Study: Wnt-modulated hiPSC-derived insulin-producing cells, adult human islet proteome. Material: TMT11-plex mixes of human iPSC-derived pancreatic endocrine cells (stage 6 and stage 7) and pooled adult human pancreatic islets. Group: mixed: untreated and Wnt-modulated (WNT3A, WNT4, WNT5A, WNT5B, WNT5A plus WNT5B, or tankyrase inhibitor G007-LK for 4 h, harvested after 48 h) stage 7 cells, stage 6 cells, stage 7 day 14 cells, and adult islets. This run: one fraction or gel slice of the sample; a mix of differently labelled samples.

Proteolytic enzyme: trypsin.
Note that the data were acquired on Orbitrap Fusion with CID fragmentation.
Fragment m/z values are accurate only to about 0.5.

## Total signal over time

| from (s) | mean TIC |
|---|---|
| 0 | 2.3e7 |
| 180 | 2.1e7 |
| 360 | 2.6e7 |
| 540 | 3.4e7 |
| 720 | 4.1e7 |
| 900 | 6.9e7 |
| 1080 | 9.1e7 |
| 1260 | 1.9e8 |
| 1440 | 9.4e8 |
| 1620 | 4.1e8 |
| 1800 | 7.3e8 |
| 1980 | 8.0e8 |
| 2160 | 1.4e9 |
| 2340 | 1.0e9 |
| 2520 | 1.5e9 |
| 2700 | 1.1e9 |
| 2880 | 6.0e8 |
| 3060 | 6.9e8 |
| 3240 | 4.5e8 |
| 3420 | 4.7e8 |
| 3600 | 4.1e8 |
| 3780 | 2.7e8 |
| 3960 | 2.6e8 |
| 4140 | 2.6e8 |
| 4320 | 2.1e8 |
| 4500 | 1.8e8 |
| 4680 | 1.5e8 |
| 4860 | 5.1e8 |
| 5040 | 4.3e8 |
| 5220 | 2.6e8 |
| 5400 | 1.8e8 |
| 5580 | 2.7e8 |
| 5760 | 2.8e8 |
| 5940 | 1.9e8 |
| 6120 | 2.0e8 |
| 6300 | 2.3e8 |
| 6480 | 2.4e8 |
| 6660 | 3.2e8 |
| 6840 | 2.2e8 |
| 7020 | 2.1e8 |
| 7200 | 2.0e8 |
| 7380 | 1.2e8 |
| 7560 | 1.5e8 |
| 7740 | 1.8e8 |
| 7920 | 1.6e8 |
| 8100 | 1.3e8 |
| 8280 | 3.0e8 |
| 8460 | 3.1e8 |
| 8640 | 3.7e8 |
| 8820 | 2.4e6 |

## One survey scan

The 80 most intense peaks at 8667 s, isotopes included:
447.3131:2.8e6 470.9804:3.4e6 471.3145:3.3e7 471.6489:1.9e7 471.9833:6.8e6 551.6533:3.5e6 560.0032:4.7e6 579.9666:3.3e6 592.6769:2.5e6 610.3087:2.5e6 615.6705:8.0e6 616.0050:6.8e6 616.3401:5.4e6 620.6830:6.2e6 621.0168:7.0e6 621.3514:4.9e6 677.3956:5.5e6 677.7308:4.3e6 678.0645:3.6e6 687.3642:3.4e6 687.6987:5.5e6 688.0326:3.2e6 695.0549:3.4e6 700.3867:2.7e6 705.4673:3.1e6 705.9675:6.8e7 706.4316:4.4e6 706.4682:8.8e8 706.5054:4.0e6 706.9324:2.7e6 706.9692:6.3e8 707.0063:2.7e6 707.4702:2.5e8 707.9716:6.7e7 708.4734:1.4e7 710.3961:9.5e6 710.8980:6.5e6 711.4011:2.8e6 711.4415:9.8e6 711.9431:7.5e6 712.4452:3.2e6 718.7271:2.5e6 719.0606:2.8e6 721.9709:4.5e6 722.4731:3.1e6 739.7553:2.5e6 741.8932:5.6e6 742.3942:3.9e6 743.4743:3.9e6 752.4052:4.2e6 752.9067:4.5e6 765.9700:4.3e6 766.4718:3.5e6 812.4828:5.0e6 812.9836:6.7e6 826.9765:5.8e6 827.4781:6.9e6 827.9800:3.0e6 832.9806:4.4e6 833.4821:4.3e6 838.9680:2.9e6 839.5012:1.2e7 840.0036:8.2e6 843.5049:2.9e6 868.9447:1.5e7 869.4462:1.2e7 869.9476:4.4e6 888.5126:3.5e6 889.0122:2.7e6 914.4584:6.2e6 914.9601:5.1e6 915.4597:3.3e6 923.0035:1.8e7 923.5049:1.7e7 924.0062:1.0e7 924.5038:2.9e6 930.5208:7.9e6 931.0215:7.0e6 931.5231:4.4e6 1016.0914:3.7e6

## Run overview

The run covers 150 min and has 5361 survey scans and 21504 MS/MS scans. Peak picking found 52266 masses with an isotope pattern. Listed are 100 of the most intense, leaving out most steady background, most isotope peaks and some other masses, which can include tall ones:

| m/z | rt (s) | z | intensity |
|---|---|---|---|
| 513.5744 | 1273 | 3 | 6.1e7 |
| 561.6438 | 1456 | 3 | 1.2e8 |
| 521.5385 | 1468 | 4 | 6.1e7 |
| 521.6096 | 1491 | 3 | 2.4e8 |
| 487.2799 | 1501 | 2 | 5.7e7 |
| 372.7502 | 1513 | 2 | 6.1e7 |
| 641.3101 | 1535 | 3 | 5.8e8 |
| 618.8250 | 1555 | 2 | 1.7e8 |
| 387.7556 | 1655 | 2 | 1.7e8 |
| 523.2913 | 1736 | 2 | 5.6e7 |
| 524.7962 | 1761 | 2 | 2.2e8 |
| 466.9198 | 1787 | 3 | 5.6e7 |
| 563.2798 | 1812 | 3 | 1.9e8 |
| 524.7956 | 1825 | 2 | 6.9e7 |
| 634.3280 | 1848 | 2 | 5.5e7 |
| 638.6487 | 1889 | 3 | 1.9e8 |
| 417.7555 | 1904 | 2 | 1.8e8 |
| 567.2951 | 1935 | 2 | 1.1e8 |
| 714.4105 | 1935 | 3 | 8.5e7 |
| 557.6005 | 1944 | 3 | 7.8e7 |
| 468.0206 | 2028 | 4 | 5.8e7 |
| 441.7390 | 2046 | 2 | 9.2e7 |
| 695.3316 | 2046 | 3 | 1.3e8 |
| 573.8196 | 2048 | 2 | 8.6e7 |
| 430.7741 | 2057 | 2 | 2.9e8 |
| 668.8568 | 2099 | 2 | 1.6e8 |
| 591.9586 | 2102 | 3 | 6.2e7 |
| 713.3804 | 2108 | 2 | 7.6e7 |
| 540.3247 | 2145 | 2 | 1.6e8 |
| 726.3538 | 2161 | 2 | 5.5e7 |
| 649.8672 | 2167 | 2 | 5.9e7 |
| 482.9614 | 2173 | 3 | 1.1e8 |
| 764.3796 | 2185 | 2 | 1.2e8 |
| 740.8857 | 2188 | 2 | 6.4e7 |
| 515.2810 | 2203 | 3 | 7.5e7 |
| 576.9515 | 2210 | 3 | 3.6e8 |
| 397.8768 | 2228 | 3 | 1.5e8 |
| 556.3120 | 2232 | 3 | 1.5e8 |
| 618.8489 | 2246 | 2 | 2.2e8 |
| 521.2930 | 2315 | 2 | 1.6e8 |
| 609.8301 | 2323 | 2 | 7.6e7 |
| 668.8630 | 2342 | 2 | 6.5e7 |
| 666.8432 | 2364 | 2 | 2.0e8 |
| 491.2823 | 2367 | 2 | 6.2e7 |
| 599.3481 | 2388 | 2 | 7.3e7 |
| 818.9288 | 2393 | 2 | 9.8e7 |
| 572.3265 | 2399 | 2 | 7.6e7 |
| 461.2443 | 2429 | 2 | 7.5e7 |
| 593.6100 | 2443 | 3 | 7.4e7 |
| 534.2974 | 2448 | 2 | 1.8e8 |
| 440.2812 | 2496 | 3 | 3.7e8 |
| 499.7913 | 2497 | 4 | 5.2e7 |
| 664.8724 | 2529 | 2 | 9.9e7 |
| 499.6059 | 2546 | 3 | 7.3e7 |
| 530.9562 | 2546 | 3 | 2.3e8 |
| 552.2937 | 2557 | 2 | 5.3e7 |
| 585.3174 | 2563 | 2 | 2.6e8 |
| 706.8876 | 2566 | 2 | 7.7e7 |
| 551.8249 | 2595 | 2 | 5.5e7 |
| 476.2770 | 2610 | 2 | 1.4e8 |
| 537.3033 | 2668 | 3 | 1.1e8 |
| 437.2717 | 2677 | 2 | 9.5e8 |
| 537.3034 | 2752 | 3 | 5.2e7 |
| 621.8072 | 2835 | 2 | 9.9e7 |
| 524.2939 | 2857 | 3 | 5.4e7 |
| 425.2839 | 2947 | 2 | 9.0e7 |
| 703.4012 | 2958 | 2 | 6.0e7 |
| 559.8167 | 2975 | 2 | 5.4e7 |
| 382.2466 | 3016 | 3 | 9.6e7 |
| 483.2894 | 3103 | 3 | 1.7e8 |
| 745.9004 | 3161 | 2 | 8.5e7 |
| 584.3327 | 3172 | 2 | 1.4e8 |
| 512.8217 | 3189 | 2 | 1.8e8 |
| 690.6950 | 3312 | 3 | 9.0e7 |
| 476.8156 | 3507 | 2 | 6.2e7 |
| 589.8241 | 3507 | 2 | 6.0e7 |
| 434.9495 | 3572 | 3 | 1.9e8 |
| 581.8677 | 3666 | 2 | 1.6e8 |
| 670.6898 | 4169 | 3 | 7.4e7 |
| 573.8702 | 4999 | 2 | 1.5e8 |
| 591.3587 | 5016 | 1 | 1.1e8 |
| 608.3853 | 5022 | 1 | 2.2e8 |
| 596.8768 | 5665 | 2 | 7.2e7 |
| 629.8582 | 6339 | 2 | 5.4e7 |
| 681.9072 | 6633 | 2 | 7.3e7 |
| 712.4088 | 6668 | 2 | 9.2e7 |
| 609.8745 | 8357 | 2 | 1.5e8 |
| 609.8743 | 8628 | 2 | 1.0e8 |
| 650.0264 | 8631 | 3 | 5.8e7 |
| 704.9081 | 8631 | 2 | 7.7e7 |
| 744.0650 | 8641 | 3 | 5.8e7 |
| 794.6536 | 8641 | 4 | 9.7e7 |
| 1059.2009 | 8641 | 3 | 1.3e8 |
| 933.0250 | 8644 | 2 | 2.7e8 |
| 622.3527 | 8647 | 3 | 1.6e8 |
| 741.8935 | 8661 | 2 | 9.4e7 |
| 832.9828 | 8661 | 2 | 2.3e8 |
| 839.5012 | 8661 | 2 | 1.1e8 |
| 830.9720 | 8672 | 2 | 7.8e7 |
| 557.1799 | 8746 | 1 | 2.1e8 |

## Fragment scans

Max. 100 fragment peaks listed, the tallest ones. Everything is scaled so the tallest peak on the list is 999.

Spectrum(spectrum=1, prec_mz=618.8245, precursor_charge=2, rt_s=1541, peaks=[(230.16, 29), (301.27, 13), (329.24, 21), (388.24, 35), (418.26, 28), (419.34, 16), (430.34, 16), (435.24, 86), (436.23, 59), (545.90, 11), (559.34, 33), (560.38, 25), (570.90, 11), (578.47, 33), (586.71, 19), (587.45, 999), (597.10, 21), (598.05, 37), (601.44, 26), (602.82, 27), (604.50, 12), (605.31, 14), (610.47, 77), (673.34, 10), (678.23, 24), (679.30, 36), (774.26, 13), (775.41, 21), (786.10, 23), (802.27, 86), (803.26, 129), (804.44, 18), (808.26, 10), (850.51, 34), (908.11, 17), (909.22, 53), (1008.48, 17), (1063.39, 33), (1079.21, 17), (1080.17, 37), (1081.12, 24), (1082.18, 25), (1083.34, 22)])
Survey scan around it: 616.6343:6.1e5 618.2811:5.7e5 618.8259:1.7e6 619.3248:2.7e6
Best candidate: [TMT6plex]-VTEGGEPYR
Reliability: high, 95%
Competing matches: none in contention
From: Neutral alpha-glucosidase AB (GANAB, Q14697)
Fragment matches: 329.24: b1; 418.26: y3-NH3; 435.24: y3; 559.34: b3; 673.34: b5; 678.23: y6; 802.27: b6

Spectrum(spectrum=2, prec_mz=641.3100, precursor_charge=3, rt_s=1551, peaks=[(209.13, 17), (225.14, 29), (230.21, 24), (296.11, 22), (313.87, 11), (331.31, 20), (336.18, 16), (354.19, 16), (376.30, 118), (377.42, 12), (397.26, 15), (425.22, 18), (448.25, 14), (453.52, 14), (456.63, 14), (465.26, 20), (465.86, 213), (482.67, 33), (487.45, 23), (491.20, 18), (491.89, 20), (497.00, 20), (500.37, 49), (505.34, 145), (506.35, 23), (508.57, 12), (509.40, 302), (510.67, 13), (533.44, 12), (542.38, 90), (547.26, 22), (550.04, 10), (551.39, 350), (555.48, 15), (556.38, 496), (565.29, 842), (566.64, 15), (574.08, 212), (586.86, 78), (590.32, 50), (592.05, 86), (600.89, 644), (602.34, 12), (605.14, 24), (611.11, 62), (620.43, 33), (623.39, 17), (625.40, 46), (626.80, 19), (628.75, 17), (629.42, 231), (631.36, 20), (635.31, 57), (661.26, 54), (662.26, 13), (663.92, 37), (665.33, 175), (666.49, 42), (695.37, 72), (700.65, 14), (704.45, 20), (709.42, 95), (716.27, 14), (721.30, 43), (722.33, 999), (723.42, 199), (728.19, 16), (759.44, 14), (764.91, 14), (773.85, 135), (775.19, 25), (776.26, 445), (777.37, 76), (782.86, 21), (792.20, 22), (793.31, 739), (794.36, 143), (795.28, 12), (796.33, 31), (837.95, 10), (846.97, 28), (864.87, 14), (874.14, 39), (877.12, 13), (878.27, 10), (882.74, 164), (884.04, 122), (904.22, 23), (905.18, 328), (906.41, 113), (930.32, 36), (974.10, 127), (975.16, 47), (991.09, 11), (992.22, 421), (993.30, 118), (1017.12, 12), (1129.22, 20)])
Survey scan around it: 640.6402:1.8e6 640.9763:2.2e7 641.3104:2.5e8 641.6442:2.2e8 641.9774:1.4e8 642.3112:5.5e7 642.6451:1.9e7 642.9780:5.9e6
Best candidate: [TMT6plex]-TC[Carbamidomethyl]VADESHAGC[Carbamidomethyl]EK[TMT6plex]
Reliability: very high, 99%
Competing matches: none in contention
From: Albumin (ALB, P02769, Bos taurus), a common contaminant
Fragment matches: 376.30: y1; 377.42: y1 isotope; 465.86: y6++; 505.34: y2; 506.35: y2 isotope; 509.40: y7++; 556.38: b8-H2O++; 565.29: b8++; 574.08: y8++; 590.32: b3; 592.05: b9-H2O++; 600.89: b9++; 629.42: b10++; 631.36: y9++; 661.26: b4; 662.26: b4 isotope; 665.33: y3; 666.49: y3 isotope; 709.42: b11++; 722.33: y4; 723.42: y4 isotope; 773.85: b12++; 776.26: b5; 777.37: b5 isotope; 793.31: y5; 794.36: y5 isotope; 796.33: y12++; 905.18: b6; 930.32: y6; 992.22: b7; 993.30: b7 isotope

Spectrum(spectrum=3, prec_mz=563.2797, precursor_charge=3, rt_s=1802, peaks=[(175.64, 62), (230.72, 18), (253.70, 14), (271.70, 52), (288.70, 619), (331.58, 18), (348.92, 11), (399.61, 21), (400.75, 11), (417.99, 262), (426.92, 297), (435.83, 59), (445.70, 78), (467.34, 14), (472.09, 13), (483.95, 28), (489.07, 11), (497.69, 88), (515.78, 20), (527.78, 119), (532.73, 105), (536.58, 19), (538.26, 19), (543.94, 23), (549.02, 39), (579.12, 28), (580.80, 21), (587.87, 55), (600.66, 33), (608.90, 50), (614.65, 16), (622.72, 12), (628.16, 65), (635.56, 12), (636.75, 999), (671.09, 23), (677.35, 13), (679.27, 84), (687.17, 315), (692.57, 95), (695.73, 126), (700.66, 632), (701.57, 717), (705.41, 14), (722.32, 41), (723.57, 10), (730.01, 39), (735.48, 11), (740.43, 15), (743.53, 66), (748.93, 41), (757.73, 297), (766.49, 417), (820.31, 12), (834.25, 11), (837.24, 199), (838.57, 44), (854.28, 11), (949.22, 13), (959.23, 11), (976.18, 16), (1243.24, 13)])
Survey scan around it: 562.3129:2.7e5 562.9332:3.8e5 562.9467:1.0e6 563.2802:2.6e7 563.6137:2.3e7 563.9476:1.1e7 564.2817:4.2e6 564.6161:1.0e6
Best candidate: [TMT6plex]-TNYNDRYDEIR
Reliability: very high, 99%
Competing matches: none in contention
From: Large ribosomal subunit protein eL8 (RPL7A, P62424)
Fragment matches: 288.70: y2; 399.61: y3-H2O; 445.70: b2; 483.95: y7++; 497.69: b6++; 532.73: y4; 579.12: b7++; 580.80: a3; 636.75: b8++; 695.73: y5; 700.66: b9++; 757.73: b10++

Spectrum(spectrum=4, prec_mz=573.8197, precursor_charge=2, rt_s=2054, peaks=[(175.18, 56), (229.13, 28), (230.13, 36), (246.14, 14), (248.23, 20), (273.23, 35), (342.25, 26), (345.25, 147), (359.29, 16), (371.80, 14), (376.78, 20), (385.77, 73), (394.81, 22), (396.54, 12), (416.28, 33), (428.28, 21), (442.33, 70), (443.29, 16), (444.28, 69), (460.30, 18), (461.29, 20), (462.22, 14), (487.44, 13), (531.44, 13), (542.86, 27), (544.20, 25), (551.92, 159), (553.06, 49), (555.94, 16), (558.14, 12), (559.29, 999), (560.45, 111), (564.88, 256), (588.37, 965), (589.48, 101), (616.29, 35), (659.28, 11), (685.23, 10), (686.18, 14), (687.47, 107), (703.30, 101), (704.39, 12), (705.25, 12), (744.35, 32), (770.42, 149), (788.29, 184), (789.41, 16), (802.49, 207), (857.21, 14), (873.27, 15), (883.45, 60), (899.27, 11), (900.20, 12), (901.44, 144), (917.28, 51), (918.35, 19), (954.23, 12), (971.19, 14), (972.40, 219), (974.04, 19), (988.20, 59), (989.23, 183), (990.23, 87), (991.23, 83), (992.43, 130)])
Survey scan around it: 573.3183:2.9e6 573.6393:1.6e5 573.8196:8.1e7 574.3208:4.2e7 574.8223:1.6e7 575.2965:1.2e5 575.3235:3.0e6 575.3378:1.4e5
Best candidate: [TMT6plex]-DVDGATLAR
Reliability: very high, 99%
Competing matches: none in contention
From: Alpha-internexin (INA, Q16352)
Fragment matches: 175.18: y1; 229.13: y2-NH3; 342.25: y3-NH3; 345.25: b1; 416.28: a2; 442.33: y4-H2O; 444.28: b2; 559.29: b3; 560.45: b3 isotope; 564.88: prec-H2O++; 588.37: y6; 589.48: y6 isotope; 616.29: b4; 687.47: b5; 703.30: y7; 704.39: y7 isotope; 770.42: b6-H2O; 788.29: b6; 789.41: b6 isotope; 802.49: y8; 883.45: b7-H2O; 901.44: b7; 972.40: b8

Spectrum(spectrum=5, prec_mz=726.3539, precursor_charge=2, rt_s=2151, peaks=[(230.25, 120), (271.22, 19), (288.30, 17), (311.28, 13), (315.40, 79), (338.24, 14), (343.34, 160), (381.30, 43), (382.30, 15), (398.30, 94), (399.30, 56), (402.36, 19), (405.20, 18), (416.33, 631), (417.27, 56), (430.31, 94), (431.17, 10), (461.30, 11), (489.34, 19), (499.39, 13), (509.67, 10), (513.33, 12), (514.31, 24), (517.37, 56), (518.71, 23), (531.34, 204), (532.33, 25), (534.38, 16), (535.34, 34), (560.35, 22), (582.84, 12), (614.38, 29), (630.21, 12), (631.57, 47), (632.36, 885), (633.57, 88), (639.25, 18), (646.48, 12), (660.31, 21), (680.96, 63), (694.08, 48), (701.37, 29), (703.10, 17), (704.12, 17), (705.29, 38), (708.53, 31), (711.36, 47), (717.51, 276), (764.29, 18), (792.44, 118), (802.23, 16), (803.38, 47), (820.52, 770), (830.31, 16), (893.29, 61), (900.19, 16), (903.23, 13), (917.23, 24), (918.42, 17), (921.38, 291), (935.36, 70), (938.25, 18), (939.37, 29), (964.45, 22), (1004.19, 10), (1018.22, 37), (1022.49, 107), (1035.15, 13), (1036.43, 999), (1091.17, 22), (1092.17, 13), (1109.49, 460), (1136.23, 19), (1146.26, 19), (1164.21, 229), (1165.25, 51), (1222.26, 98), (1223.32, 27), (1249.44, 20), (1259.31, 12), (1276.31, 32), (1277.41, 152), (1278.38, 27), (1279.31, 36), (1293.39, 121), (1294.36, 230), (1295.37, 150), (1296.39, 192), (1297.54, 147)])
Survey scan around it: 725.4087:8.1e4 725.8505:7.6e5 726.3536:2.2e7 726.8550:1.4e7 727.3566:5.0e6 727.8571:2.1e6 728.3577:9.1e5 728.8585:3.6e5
Best candidate: [TMT6plex]-LSSDC[Carbamidomethyl]EDQIR
Reliability: very high, 99%
Competing matches: none in contention
From: Golgi apparatus protein 1 (GLG1, Q92896)
Fragment matches: 315.40: a1; 343.34: b1; 398.30: y3-H2O; 416.33: y3; 417.27: y3 isotope; 430.31: b2; 431.17: b2 isotope; 514.31: y4-NH3; 517.37: b3; 531.34: y4; 532.33: y4 isotope; 614.38: b4-H2O; 632.36: b4; 660.31: y5; 717.51: prec-H2O++; 792.44: b5; 803.38: y6-NH3; 820.52: y6; 921.38: b6; 935.36: y7; 1022.49: y8; 1036.43: b7; 1109.49: y9

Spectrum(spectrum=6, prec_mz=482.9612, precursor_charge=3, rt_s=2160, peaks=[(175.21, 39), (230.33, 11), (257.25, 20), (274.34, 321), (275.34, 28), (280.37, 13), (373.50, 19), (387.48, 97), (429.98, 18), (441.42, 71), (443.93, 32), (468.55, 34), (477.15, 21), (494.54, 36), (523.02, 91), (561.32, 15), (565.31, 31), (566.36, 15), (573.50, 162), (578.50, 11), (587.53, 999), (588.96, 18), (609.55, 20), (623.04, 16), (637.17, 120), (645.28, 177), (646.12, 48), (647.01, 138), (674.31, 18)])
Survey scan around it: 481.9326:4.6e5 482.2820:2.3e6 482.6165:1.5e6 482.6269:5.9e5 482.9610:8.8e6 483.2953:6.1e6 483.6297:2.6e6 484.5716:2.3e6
Best candidate: [TMT6plex]-K[TMT6plex]GEITGEVR
Reliability: low, 50%
Competing matches: [TMT6plex]-K[TMT6plex]GELTGEVR - low, 50%
From: Filamin-A (FLNA, P21333) (or a close relative)
Fragment matches (top candidate): 175.21: y1; 257.25: y2-NH3; 274.34: y2; 387.48: b3++; 443.93: b4++; 477.15: prec-H2O+++; 494.54: b5++; 523.02: b6++; 587.53: b1 or b7++; 637.17: b8++

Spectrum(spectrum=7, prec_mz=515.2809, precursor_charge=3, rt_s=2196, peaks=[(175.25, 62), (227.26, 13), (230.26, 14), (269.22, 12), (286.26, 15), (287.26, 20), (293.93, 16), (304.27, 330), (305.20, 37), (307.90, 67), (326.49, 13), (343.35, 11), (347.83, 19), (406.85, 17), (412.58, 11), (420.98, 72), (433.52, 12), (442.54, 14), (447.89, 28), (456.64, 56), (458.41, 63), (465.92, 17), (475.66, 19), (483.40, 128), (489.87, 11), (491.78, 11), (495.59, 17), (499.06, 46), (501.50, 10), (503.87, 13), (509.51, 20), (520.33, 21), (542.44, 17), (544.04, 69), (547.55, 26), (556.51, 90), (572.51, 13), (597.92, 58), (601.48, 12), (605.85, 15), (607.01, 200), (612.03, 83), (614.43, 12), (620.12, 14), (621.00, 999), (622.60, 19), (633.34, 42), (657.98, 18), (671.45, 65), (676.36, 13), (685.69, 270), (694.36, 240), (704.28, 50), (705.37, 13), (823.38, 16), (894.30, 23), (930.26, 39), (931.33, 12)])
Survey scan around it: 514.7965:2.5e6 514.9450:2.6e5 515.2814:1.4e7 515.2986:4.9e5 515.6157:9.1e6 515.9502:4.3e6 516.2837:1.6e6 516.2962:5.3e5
Best candidate: [TMT6plex]-IDRPEAISEER
Reliability: very high, 99%
Competing matches: none in contention
From: Small COPII coat GTPase SAR1B (SAR1B, Q9Y6B6)
Fragment matches: 175.25: y1; 287.26: y2-NH3; 304.27: y2; 307.90: b3++; 420.98: b5++; 458.41: b2; 509.51: prec-H2O+++; 520.33: y4; 544.04: y9++; 547.55: b8-H2O++; 556.51: b8++; 612.03: b9-H2O++; 621.00: b9++; 633.34: y5; 685.69: b10++; 694.36: b4-NH3; 704.28: y6; 705.37: y6 isotope

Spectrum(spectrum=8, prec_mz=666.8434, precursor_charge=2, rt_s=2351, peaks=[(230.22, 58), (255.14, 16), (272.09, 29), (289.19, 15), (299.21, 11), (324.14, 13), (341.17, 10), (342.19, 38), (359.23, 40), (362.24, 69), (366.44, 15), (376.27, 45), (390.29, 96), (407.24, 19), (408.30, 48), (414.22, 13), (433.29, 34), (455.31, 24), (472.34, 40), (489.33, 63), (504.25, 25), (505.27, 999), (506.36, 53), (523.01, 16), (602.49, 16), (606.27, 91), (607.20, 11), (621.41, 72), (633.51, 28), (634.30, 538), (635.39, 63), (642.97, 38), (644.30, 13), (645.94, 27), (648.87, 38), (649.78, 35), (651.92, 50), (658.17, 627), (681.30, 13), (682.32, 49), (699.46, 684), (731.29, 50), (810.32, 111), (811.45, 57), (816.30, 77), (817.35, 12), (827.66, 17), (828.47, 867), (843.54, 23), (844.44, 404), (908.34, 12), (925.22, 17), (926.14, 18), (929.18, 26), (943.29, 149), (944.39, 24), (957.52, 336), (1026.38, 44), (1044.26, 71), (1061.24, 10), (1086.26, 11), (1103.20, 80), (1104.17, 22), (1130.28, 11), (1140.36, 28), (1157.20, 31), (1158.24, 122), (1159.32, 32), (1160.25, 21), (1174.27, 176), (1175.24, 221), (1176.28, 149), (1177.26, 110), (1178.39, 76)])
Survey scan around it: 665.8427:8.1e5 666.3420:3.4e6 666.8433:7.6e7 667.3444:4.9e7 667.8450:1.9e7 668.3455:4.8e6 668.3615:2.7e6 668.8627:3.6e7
Best candidate: [TMT6plex]-C[Carbamidomethyl]DEPILSNR
Reliability: very high, 99%
Competing matches: none in contention
From: Phosphatidylethanolamine-binding protein 1 (PEBP1, P30086)
Fragment matches: 272.09: y2-NH3; 289.19: y2; 359.23: y3-NH3; 362.24: a1; 376.27: y3; 390.29: b1; 489.33: y4; 505.27: b2; 506.36: b2 isotope; 606.27: a3; 634.30: b3; 635.39: b3 isotope; 658.17: prec-H2O++; 682.32: y6-NH3; 699.46: y6; 731.29: b4; 828.47: y7; 844.44: b5; 957.52: b6

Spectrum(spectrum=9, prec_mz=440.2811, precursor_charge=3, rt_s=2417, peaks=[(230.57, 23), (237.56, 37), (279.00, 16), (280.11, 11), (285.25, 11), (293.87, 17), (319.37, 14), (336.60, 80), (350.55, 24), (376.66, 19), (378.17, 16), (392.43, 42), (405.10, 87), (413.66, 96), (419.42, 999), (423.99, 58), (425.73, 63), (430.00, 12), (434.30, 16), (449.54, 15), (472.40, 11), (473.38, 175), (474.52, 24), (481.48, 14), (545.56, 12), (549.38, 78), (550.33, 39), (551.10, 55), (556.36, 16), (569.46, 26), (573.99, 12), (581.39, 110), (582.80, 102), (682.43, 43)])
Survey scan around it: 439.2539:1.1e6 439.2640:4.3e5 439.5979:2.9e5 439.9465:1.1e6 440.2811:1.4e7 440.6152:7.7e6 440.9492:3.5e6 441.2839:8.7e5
Best candidate: [TMT6plex]-RVTIM[Oxidation]PK[TMT6plex]
Reliability: high, 90%
Competing matches: none in contention
From: Histone H3.3 (H3-3A, P84243) (or a close relative)
Fragment matches: 350.55: b4++; 423.99: b5++; 473.38: y2; 474.52: y2 isotope; 569.46: b3-NH3; 682.43: b4-NH3

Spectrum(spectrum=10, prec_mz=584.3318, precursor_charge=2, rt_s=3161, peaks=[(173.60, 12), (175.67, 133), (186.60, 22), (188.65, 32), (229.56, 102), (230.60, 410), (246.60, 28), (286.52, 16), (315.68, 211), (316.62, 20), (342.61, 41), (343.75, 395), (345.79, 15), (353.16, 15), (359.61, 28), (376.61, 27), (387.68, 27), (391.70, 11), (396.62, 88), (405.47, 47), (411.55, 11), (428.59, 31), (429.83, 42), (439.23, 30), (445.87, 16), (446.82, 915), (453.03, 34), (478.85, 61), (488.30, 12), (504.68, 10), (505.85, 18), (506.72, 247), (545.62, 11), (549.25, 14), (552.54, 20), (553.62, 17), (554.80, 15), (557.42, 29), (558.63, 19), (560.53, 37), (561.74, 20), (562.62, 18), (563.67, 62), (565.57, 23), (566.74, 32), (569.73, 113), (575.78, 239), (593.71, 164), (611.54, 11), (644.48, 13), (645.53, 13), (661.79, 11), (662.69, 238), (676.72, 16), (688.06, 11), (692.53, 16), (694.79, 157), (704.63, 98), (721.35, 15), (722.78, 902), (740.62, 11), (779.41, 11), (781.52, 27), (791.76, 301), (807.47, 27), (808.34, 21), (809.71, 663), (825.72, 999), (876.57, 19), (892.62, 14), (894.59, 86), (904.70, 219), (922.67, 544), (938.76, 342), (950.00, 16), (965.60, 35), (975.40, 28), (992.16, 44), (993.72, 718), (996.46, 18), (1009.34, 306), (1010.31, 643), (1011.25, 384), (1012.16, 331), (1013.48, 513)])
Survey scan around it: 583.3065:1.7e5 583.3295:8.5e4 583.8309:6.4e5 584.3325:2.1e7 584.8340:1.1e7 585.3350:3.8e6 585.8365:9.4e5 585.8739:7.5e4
Best candidate: [TMT6plex]-LYSESLAR
Reliability: very high, 99%
Competing matches: none in contention
From: Rab GDP dissociation inhibitor beta (GDI2, P50395) (or a close relative)
Fragment matches: 229.56: y2-NH3; 246.60: y2; 315.68: a1; 342.61: y3-NH3; 343.75: b1; 359.61: y3; 428.59: y4-H2O; 506.72: b2; 565.57: a3; 593.71: b3; 662.69: y6; 694.79: a4; 704.63: b4-H2O; 722.78: b4; 791.76: b5-H2O; 809.71: b5; 825.72: y7; 904.70: b6-H2O; 922.67: b6; 993.72: b7

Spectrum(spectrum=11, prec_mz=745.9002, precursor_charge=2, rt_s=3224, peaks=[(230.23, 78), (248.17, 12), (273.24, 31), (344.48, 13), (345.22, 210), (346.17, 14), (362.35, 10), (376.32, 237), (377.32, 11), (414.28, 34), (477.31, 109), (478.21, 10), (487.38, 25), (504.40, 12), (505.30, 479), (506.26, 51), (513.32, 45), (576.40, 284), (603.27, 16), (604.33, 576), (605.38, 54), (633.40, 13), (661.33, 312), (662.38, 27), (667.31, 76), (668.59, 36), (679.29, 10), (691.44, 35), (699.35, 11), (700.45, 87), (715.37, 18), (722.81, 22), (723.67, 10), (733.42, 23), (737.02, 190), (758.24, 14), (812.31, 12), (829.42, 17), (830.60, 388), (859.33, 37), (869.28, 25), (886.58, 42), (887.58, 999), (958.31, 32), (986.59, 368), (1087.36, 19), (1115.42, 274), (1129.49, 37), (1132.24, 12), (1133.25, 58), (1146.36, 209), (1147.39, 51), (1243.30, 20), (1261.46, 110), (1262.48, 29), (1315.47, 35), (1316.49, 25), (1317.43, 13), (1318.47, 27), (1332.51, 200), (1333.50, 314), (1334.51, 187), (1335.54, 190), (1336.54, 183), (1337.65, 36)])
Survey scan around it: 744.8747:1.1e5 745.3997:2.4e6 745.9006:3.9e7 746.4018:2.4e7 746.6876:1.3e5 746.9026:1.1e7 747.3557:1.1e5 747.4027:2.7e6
Best candidate: [TMT6plex]-DC[Carbamidomethyl]VGPEVEK[TMT6plex]
Reliability: very high, 99%
Competing matches: none in contention
From: Phosphoglycerate kinase 1 (PGK1, P00558)
Fragment matches: 345.22: b1; 376.32: y1; 377.32: y1 isotope; 477.31: a2; 505.30: y2 or b2; 576.40: a3; 604.33: b3 or y3; 661.33: b4; 662.38: b4 isotope; 733.42: y4; 737.02: prec-H2O++; 830.60: y5; 869.28: b6-H2O; 887.58: y6; 986.59: y7; 1115.42: b8

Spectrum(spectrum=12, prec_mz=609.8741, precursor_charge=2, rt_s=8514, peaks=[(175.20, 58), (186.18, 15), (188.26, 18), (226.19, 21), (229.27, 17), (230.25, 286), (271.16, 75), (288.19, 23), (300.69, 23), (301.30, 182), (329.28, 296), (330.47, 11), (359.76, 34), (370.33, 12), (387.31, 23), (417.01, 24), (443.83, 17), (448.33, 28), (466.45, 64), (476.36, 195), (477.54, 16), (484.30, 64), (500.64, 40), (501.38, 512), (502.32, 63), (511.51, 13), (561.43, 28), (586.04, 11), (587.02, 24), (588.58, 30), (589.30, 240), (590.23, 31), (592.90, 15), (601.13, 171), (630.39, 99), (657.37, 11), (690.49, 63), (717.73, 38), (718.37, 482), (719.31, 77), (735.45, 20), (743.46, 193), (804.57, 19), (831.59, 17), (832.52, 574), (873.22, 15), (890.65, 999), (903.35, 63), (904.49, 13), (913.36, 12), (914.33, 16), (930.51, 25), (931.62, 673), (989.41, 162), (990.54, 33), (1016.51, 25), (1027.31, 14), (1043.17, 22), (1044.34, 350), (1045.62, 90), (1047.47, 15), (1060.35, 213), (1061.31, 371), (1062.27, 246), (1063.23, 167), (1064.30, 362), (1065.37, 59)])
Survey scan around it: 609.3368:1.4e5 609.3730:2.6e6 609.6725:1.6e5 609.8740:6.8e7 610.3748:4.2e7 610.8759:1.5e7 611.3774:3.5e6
Best candidate: [TMT6plex]-VFLENVIR
Reliability: very high, 99%
Competing matches: none in contention
From: Histone H4 (H4C1, P62805)
Fragment matches: 175.20: y1; 271.16: y2-NH3; 288.19: y2; 301.30: a1; 329.28: b1; 387.31: y3; 448.33: a2; 476.36: b2; 477.54: b2 isotope; 484.30: y4-NH3; 501.38: y4; 502.32: y4 isotope; 561.43: a3; 589.30: b3; 590.23: b3 isotope; 601.13: prec-H2O++; 630.39: y5; 690.49: a4; 718.37: b4; 719.31: b4 isotope; 743.46: y6; 832.52: b5; 890.65: y7; 931.62: b6

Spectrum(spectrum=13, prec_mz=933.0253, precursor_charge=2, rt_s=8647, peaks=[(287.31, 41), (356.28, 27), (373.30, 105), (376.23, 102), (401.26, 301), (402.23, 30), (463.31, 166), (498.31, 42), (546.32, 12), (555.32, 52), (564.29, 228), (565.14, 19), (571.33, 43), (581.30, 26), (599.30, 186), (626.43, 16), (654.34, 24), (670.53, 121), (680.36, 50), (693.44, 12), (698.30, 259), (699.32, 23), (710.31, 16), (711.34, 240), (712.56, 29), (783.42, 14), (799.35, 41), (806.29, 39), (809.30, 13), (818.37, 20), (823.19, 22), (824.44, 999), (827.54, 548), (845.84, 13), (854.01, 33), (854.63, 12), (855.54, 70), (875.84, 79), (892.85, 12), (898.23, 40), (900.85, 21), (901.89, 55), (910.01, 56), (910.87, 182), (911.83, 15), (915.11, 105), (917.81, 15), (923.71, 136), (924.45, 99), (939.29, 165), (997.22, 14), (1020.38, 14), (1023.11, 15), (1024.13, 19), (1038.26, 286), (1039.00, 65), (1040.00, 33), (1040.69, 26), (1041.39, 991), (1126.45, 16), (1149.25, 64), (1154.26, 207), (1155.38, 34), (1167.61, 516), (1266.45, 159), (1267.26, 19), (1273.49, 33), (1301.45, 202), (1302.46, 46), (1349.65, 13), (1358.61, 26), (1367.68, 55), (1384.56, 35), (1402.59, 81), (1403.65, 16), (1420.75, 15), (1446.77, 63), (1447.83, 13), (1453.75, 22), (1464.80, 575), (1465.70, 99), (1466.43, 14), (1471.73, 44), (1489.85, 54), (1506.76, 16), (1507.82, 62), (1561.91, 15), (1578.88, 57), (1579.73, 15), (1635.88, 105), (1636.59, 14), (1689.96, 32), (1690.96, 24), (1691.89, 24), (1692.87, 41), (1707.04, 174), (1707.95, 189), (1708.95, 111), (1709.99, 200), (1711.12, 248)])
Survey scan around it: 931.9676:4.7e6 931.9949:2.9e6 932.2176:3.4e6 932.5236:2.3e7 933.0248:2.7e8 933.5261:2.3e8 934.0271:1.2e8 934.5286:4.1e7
Best candidate: [TMT6plex]-GNPTVEVDLFTSK[TMT6plex]
Reliability: very high, 99%
Competing matches: none in contention
From: Alpha-enolase (ENO1, P06733)
Fragment matches: 287.31: b1; 373.30: a2; 376.23: y1; 401.26: b2; 402.23: b2 isotope; 463.31: y2; 498.31: b3; 564.29: y3; 565.14: y3 isotope; 571.33: a4; 581.30: b4-H2O; 599.30: b4; 670.53: a5; 680.36: b5-H2O; 698.30: b5; 699.32: b5 isotope; 711.34: y4; 799.35: a6; 806.29: y5-H2O; 824.44: y5; 827.54: b6; 923.71: prec-H2O++; 939.29: y6; 1038.26: y7; 1041.39: b8; 1167.61: y8; 1266.45: y9; 1267.26: y9 isotope; 1301.45: b10; 1302.46: b10 isotope; 1367.68: y10; 1384.56: b11-H2O; 1402.59: b11; 1403.65: b11 isotope; 1446.77: y11-H2O; 1464.80: y11; 1465.70: y11 isotope; 1471.73: b12-H2O; 1489.85: b12; 1578.88: y12; 1579.73: y12 isotope

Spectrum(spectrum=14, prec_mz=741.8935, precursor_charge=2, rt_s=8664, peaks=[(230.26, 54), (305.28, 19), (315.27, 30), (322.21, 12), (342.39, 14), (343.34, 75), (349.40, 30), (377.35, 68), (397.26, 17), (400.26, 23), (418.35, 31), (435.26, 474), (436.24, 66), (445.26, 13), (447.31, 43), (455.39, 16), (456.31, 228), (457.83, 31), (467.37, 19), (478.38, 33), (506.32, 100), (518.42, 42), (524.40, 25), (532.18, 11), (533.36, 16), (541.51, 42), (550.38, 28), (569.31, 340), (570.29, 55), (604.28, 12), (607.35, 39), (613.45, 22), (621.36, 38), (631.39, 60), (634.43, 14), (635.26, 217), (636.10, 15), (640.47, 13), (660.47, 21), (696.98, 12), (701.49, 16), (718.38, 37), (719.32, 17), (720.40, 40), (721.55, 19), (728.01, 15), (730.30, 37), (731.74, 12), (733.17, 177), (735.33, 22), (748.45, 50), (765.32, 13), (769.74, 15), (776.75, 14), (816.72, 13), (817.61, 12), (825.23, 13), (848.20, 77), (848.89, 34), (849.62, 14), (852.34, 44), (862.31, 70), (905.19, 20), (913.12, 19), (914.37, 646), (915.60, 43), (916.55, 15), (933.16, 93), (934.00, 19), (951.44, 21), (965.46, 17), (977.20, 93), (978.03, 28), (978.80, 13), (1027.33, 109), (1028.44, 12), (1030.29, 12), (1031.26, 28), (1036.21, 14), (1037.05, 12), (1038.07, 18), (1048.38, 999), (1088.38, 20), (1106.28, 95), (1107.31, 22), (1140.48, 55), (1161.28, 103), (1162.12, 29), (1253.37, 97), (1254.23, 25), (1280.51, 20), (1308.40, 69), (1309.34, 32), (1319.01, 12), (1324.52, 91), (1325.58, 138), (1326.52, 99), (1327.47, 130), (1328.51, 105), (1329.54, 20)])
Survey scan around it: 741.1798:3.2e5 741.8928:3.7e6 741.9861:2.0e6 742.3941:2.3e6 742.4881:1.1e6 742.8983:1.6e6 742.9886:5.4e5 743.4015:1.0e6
Best candidate: [TMT6plex]-FEELNADLFR
Reliability: very high, 99%
Competing matches: none in contention
From: Heat shock cognate 71 kDa protein (HSPA8, P11142) (or a close relative)
Fragment matches: 435.26: y3; 436.24: y3 isotope; 506.32: b2; 635.26: b3; 636.10: b3 isotope; 730.30: b4-H2O; 735.33: y6; 848.20: y7; 862.31: b5; 933.16: b6; 934.00: b6 isotope; 977.20: y8; 978.03: y8 isotope; 1031.26: b7-NH3; 1048.38: b7; 1088.38: y9-H2O; 1106.28: y9; 1107.31: y9 isotope; 1161.28: b8; 1162.12: b8 isotope; 1308.40: b9; 1309.34: b9 isotope

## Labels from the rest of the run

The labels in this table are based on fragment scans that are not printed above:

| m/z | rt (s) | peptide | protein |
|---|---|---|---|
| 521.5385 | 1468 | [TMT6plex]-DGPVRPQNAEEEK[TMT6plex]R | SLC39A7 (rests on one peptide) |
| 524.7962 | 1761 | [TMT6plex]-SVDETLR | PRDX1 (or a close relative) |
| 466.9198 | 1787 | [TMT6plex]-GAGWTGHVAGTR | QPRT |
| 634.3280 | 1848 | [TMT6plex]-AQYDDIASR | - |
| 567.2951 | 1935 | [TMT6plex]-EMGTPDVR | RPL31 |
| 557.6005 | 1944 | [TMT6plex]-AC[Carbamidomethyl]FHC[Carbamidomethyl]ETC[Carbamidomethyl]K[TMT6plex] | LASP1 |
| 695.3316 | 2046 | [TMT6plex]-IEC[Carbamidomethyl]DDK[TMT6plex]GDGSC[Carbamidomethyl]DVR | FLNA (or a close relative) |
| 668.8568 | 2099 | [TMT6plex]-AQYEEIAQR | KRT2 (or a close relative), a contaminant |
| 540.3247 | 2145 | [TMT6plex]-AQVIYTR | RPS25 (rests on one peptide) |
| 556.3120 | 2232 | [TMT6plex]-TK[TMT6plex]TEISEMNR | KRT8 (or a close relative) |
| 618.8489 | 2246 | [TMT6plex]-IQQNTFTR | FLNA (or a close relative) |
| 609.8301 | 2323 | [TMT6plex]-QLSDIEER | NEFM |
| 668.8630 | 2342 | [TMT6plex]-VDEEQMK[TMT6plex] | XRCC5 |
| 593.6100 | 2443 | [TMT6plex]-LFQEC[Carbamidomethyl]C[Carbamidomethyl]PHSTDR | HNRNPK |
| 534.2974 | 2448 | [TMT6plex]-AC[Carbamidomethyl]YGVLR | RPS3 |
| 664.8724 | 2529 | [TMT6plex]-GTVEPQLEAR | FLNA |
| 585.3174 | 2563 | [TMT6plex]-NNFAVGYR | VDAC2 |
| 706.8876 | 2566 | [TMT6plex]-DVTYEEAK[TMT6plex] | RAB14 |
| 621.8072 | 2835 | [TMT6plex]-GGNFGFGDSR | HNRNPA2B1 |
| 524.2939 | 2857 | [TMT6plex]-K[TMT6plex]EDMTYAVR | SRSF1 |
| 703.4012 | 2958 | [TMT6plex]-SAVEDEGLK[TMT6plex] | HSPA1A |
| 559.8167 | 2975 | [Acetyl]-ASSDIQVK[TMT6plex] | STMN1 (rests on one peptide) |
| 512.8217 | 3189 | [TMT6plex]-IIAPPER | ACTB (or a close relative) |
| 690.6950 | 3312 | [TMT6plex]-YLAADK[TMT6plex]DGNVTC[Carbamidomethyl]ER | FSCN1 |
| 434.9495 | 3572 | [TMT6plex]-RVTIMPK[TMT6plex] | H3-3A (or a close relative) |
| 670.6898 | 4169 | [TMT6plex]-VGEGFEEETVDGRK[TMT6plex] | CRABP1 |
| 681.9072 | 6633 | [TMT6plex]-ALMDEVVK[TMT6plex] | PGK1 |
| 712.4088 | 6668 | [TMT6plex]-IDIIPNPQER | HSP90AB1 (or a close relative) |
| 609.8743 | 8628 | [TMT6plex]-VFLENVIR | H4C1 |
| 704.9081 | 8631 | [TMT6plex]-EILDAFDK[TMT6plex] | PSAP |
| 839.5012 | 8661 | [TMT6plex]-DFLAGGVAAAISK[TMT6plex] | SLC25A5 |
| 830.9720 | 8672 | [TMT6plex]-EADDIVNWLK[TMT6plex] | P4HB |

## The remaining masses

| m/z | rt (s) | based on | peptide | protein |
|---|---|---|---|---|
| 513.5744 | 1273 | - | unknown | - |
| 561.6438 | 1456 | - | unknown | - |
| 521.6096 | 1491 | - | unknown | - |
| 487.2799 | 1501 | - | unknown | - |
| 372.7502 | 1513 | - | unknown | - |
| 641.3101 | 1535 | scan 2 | [TMT6plex]-TC[Carbamidomethyl]VADESHAGC[Carbamidomethyl]EK[TMT6plex] | ALB of Bos taurus, a contaminant |
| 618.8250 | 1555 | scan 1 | [TMT6plex]-VTEGGEPYR | GANAB |
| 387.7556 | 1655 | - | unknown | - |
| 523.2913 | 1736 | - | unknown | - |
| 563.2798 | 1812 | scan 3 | [TMT6plex]-TNYNDRYDEIR | RPL7A |
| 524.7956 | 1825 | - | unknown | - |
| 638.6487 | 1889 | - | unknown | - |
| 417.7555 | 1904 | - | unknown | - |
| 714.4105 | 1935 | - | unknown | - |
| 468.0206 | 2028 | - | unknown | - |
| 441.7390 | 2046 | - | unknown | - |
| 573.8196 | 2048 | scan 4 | [TMT6plex]-DVDGATLAR | INA |
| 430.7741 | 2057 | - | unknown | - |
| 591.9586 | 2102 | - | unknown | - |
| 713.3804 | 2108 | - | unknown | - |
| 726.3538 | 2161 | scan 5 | [TMT6plex]-LSSDC[Carbamidomethyl]EDQIR | GLG1 |
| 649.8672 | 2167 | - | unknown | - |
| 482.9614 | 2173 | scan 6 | [TMT6plex]-K[TMT6plex]GEITGEVR (I or L uncertain) | FLNA (or a close relative) |
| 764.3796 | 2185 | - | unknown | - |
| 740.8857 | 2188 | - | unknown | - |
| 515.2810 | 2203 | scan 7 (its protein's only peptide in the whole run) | [TMT6plex]-IDRPEAISEER | SAR1B (rests on one peptide) |
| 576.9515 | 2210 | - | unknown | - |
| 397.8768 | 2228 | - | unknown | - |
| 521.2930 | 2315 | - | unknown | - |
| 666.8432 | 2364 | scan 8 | [TMT6plex]-C[Carbamidomethyl]DEPILSNR | PEBP1 |
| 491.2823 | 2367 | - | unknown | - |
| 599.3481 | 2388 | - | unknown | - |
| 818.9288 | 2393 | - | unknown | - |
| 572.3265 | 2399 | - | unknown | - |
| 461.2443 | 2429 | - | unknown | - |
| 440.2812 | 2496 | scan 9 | [TMT6plex]-RVTIM[Oxidation]PK[TMT6plex] | H3-3A (or a close relative) |
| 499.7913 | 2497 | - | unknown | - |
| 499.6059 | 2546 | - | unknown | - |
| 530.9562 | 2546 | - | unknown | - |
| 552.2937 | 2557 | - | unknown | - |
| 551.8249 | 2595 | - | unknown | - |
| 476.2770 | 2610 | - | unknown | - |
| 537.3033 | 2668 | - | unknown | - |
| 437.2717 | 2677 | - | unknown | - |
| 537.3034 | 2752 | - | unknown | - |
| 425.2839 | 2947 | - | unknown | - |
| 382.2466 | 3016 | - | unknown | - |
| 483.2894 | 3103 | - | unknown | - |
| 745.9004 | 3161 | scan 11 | [TMT6plex]-DC[Carbamidomethyl]VGPEVEK[TMT6plex] | PGK1 |
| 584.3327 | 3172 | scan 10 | [TMT6plex]-LYSESLAR | GDI2 (or a close relative) |
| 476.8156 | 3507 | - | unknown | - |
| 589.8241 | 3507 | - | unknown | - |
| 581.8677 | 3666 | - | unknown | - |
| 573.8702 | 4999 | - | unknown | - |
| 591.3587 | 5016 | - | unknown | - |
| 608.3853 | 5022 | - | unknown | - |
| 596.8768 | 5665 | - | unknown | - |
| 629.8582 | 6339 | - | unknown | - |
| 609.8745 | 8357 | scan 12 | [TMT6plex]-VFLENVIR | H4C1 |
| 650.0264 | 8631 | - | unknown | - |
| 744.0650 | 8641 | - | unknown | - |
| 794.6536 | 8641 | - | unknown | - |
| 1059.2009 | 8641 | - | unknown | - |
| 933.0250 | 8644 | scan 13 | [TMT6plex]-GNPTVEVDLFTSK[TMT6plex] | ENO1 |
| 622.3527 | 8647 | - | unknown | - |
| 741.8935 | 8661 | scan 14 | [TMT6plex]-FEELNADLFR | HSPA8 (or a close relative) |
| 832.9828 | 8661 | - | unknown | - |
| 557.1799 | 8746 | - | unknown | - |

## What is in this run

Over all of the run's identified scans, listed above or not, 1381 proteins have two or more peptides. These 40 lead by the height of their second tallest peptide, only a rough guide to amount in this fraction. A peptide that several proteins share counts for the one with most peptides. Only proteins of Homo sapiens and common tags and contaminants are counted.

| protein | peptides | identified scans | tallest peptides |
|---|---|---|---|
| Filamin-A (FLNA, P21333) | 17 | 21 | 2.2e8 1.3e8 1.1e8 |
| Phosphoglycerate kinase 1 (PGK1, P00558) | 7 | 28 | 8.5e7 7.3e7 7.8e6 |
| Actin, cytoplasmic 1 (ACTB, P60709) | 11 | 16 | 1.8e8 4.9e7 2.6e7 |
| Albumin (ALB, P02769, Bos taurus), a common contaminant | 26 | 48 | 5.8e8 4.8e7 2.0e7 |
| ATP-dependent RNA helicase A (DHX9, Q08211) | 9 | 11 | 4.6e7 4.2e7 2.6e6 |
| Annexin A2 (ANXA2, P07355) | 8 | 9 | 1.4e8 3.9e7 8.9e5 |
| Transportin-1 (TNPO1, Q92973) | 2 | 2 | 4.4e7 3.8e7 |
| Splicing factor U2AF 35 kDa subunit (U2AF1, Q01081) | 4 | 13 | 4.1e7 3.7e7 5.3e6 |
| Heat shock protein HSP 90-beta (HSP90AB1, P08238) | 7 | 20 | 9.2e7 3.5e7 8.6e6 |
| Alpha-actinin-4 (ACTN4, O43707) | 11 | 14 | 3.5e7 3.4e7 2.0e7 |
| Alpha-enolase (ENO1, P06733) | 7 | 47 | 2.7e8 3.1e7 1.4e7 |
| Keratin, type II cytoskeletal 8 (KRT8, P05787) | 13 | 29 | 1.5e8 3.1e7 1.7e7 |
| Large ribosomal subunit protein uL3 (RPL3, P39023) | 5 | 8 | 3.1e7 3.1e7 1.0e6 |
| Solute carrier family 25 member 3 (SLC25A3, Q00325) | 3 | 8 | 3.5e7 3.1e7 3.0e4 |
| Keratin, type II cytoskeletal 2 epidermal (KRT2, P35908), a common contaminant | 10 | 13 | 1.6e8 3.0e7 1.5e7 |
| Cofilin-1 (CFL1, P23528) | 4 | 9 | 4.2e7 3.0e7 1.0e6 |
| Peroxiredoxin-1 (PRDX1, Q06830) | 5 | 8 | 2.2e8 2.9e7 1.4e7 |
| Leucine-rich PPR motif-containing protein, mitochondrial (LRPPRC, P42704) | 9 | 9 | 3.3e7 2.7e7 3.3e6 |
| Glycogen phosphorylase, muscle form (PYGM, P11217) | 5 | 6 | 3.3e7 2.7e7 8.7e6 |
| Large ribosomal subunit protein uL4 (RPL4, P36578) | 5 | 8 | 3.3e7 2.6e7 1.4e6 |
| 60 kDa heat shock protein, mitochondrial (HSPD1, P10809) | 8 | 13 | 4.0e7 2.4e7 7.5e6 |
| Heterogeneous nuclear ribonucleoprotein K (HNRNPK, P61978) | 5 | 9 | 7.4e7 2.1e7 7.8e6 |
| Endoplasmic reticulum chaperone BiP (HSPA5, P11021) | 7 | 12 | 2.7e7 2.0e7 1.6e7 |
| Myosin-10 (MYH10, P35580) | 16 | 26 | 2.5e7 1.9e7 4.5e6 |
| Neutral alpha-glucosidase AB (GANAB, Q14697) | 7 | 8 | 1.7e8 1.9e7 4.2e6 |
| Spectrin beta chain, non-erythrocytic 1 (SPTBN1, Q01082) | 16 | 18 | 3.6e7 1.8e7 6.2e6 |
| Fibronectin (FN1, P02751) | 11 | 13 | 5.0e7 1.8e7 1.4e7 |
| Peroxiredoxin-2 (PRDX2, P32119) | 4 | 6 | 2.1e7 1.8e7 1.2e7 |
| Protein disulfide-isomerase (P4HB, P07237) | 9 | 15 | 7.8e7 1.7e7 4.5e6 |
| Myristoylated alanine-rich C-kinase substrate (MARCKS, P29966) | 4 | 7 | 1.7e7 1.7e7 4.0e6 |
| Plectin (PLEC, Q15149) | 18 | 23 | 3.5e7 1.6e7 4.9e6 |
| Fibrillin-2 (FBN2, P35556) | 15 | 20 | 3.5e7 1.6e7 1.9e6 |
| X-ray repair cross-complementing protein 5 (XRCC5, P13010) | 6 | 16 | 6.5e7 1.6e7 7.4e6 |
| Annexin A4 (ANXA4, P09525) | 7 | 10 | 2.6e7 1.6e7 7.5e6 |
| Heterogeneous nuclear ribonucleoprotein Q (SYNCRIP, O60506) | 2 | 2 | 1.8e7 1.6e7 |
| Cytoplasmic dynein 1 heavy chain 1 (DYNC1H1, Q14204) | 22 | 26 | 2.1e7 1.5e7 1.4e7 |
| Peptidyl-prolyl cis-trans isomerase B (PPIB, P23284) | 5 | 18 | 4.0e7 1.5e7 4.6e6 |
| Endoplasmin (HSP90B1, P14625) | 8 | 15 | 2.8e7 1.5e7 2.9e6 |
| Cellular retinoic acid-binding protein 1 (CRABP1, P29762) | 6 | 12 | 7.4e7 1.5e7 1.1e6 |
| Nuclear autoantigenic sperm protein (NASP, P49321) | 5 | 6 | 1.9e7 1.5e7 1.5e6 |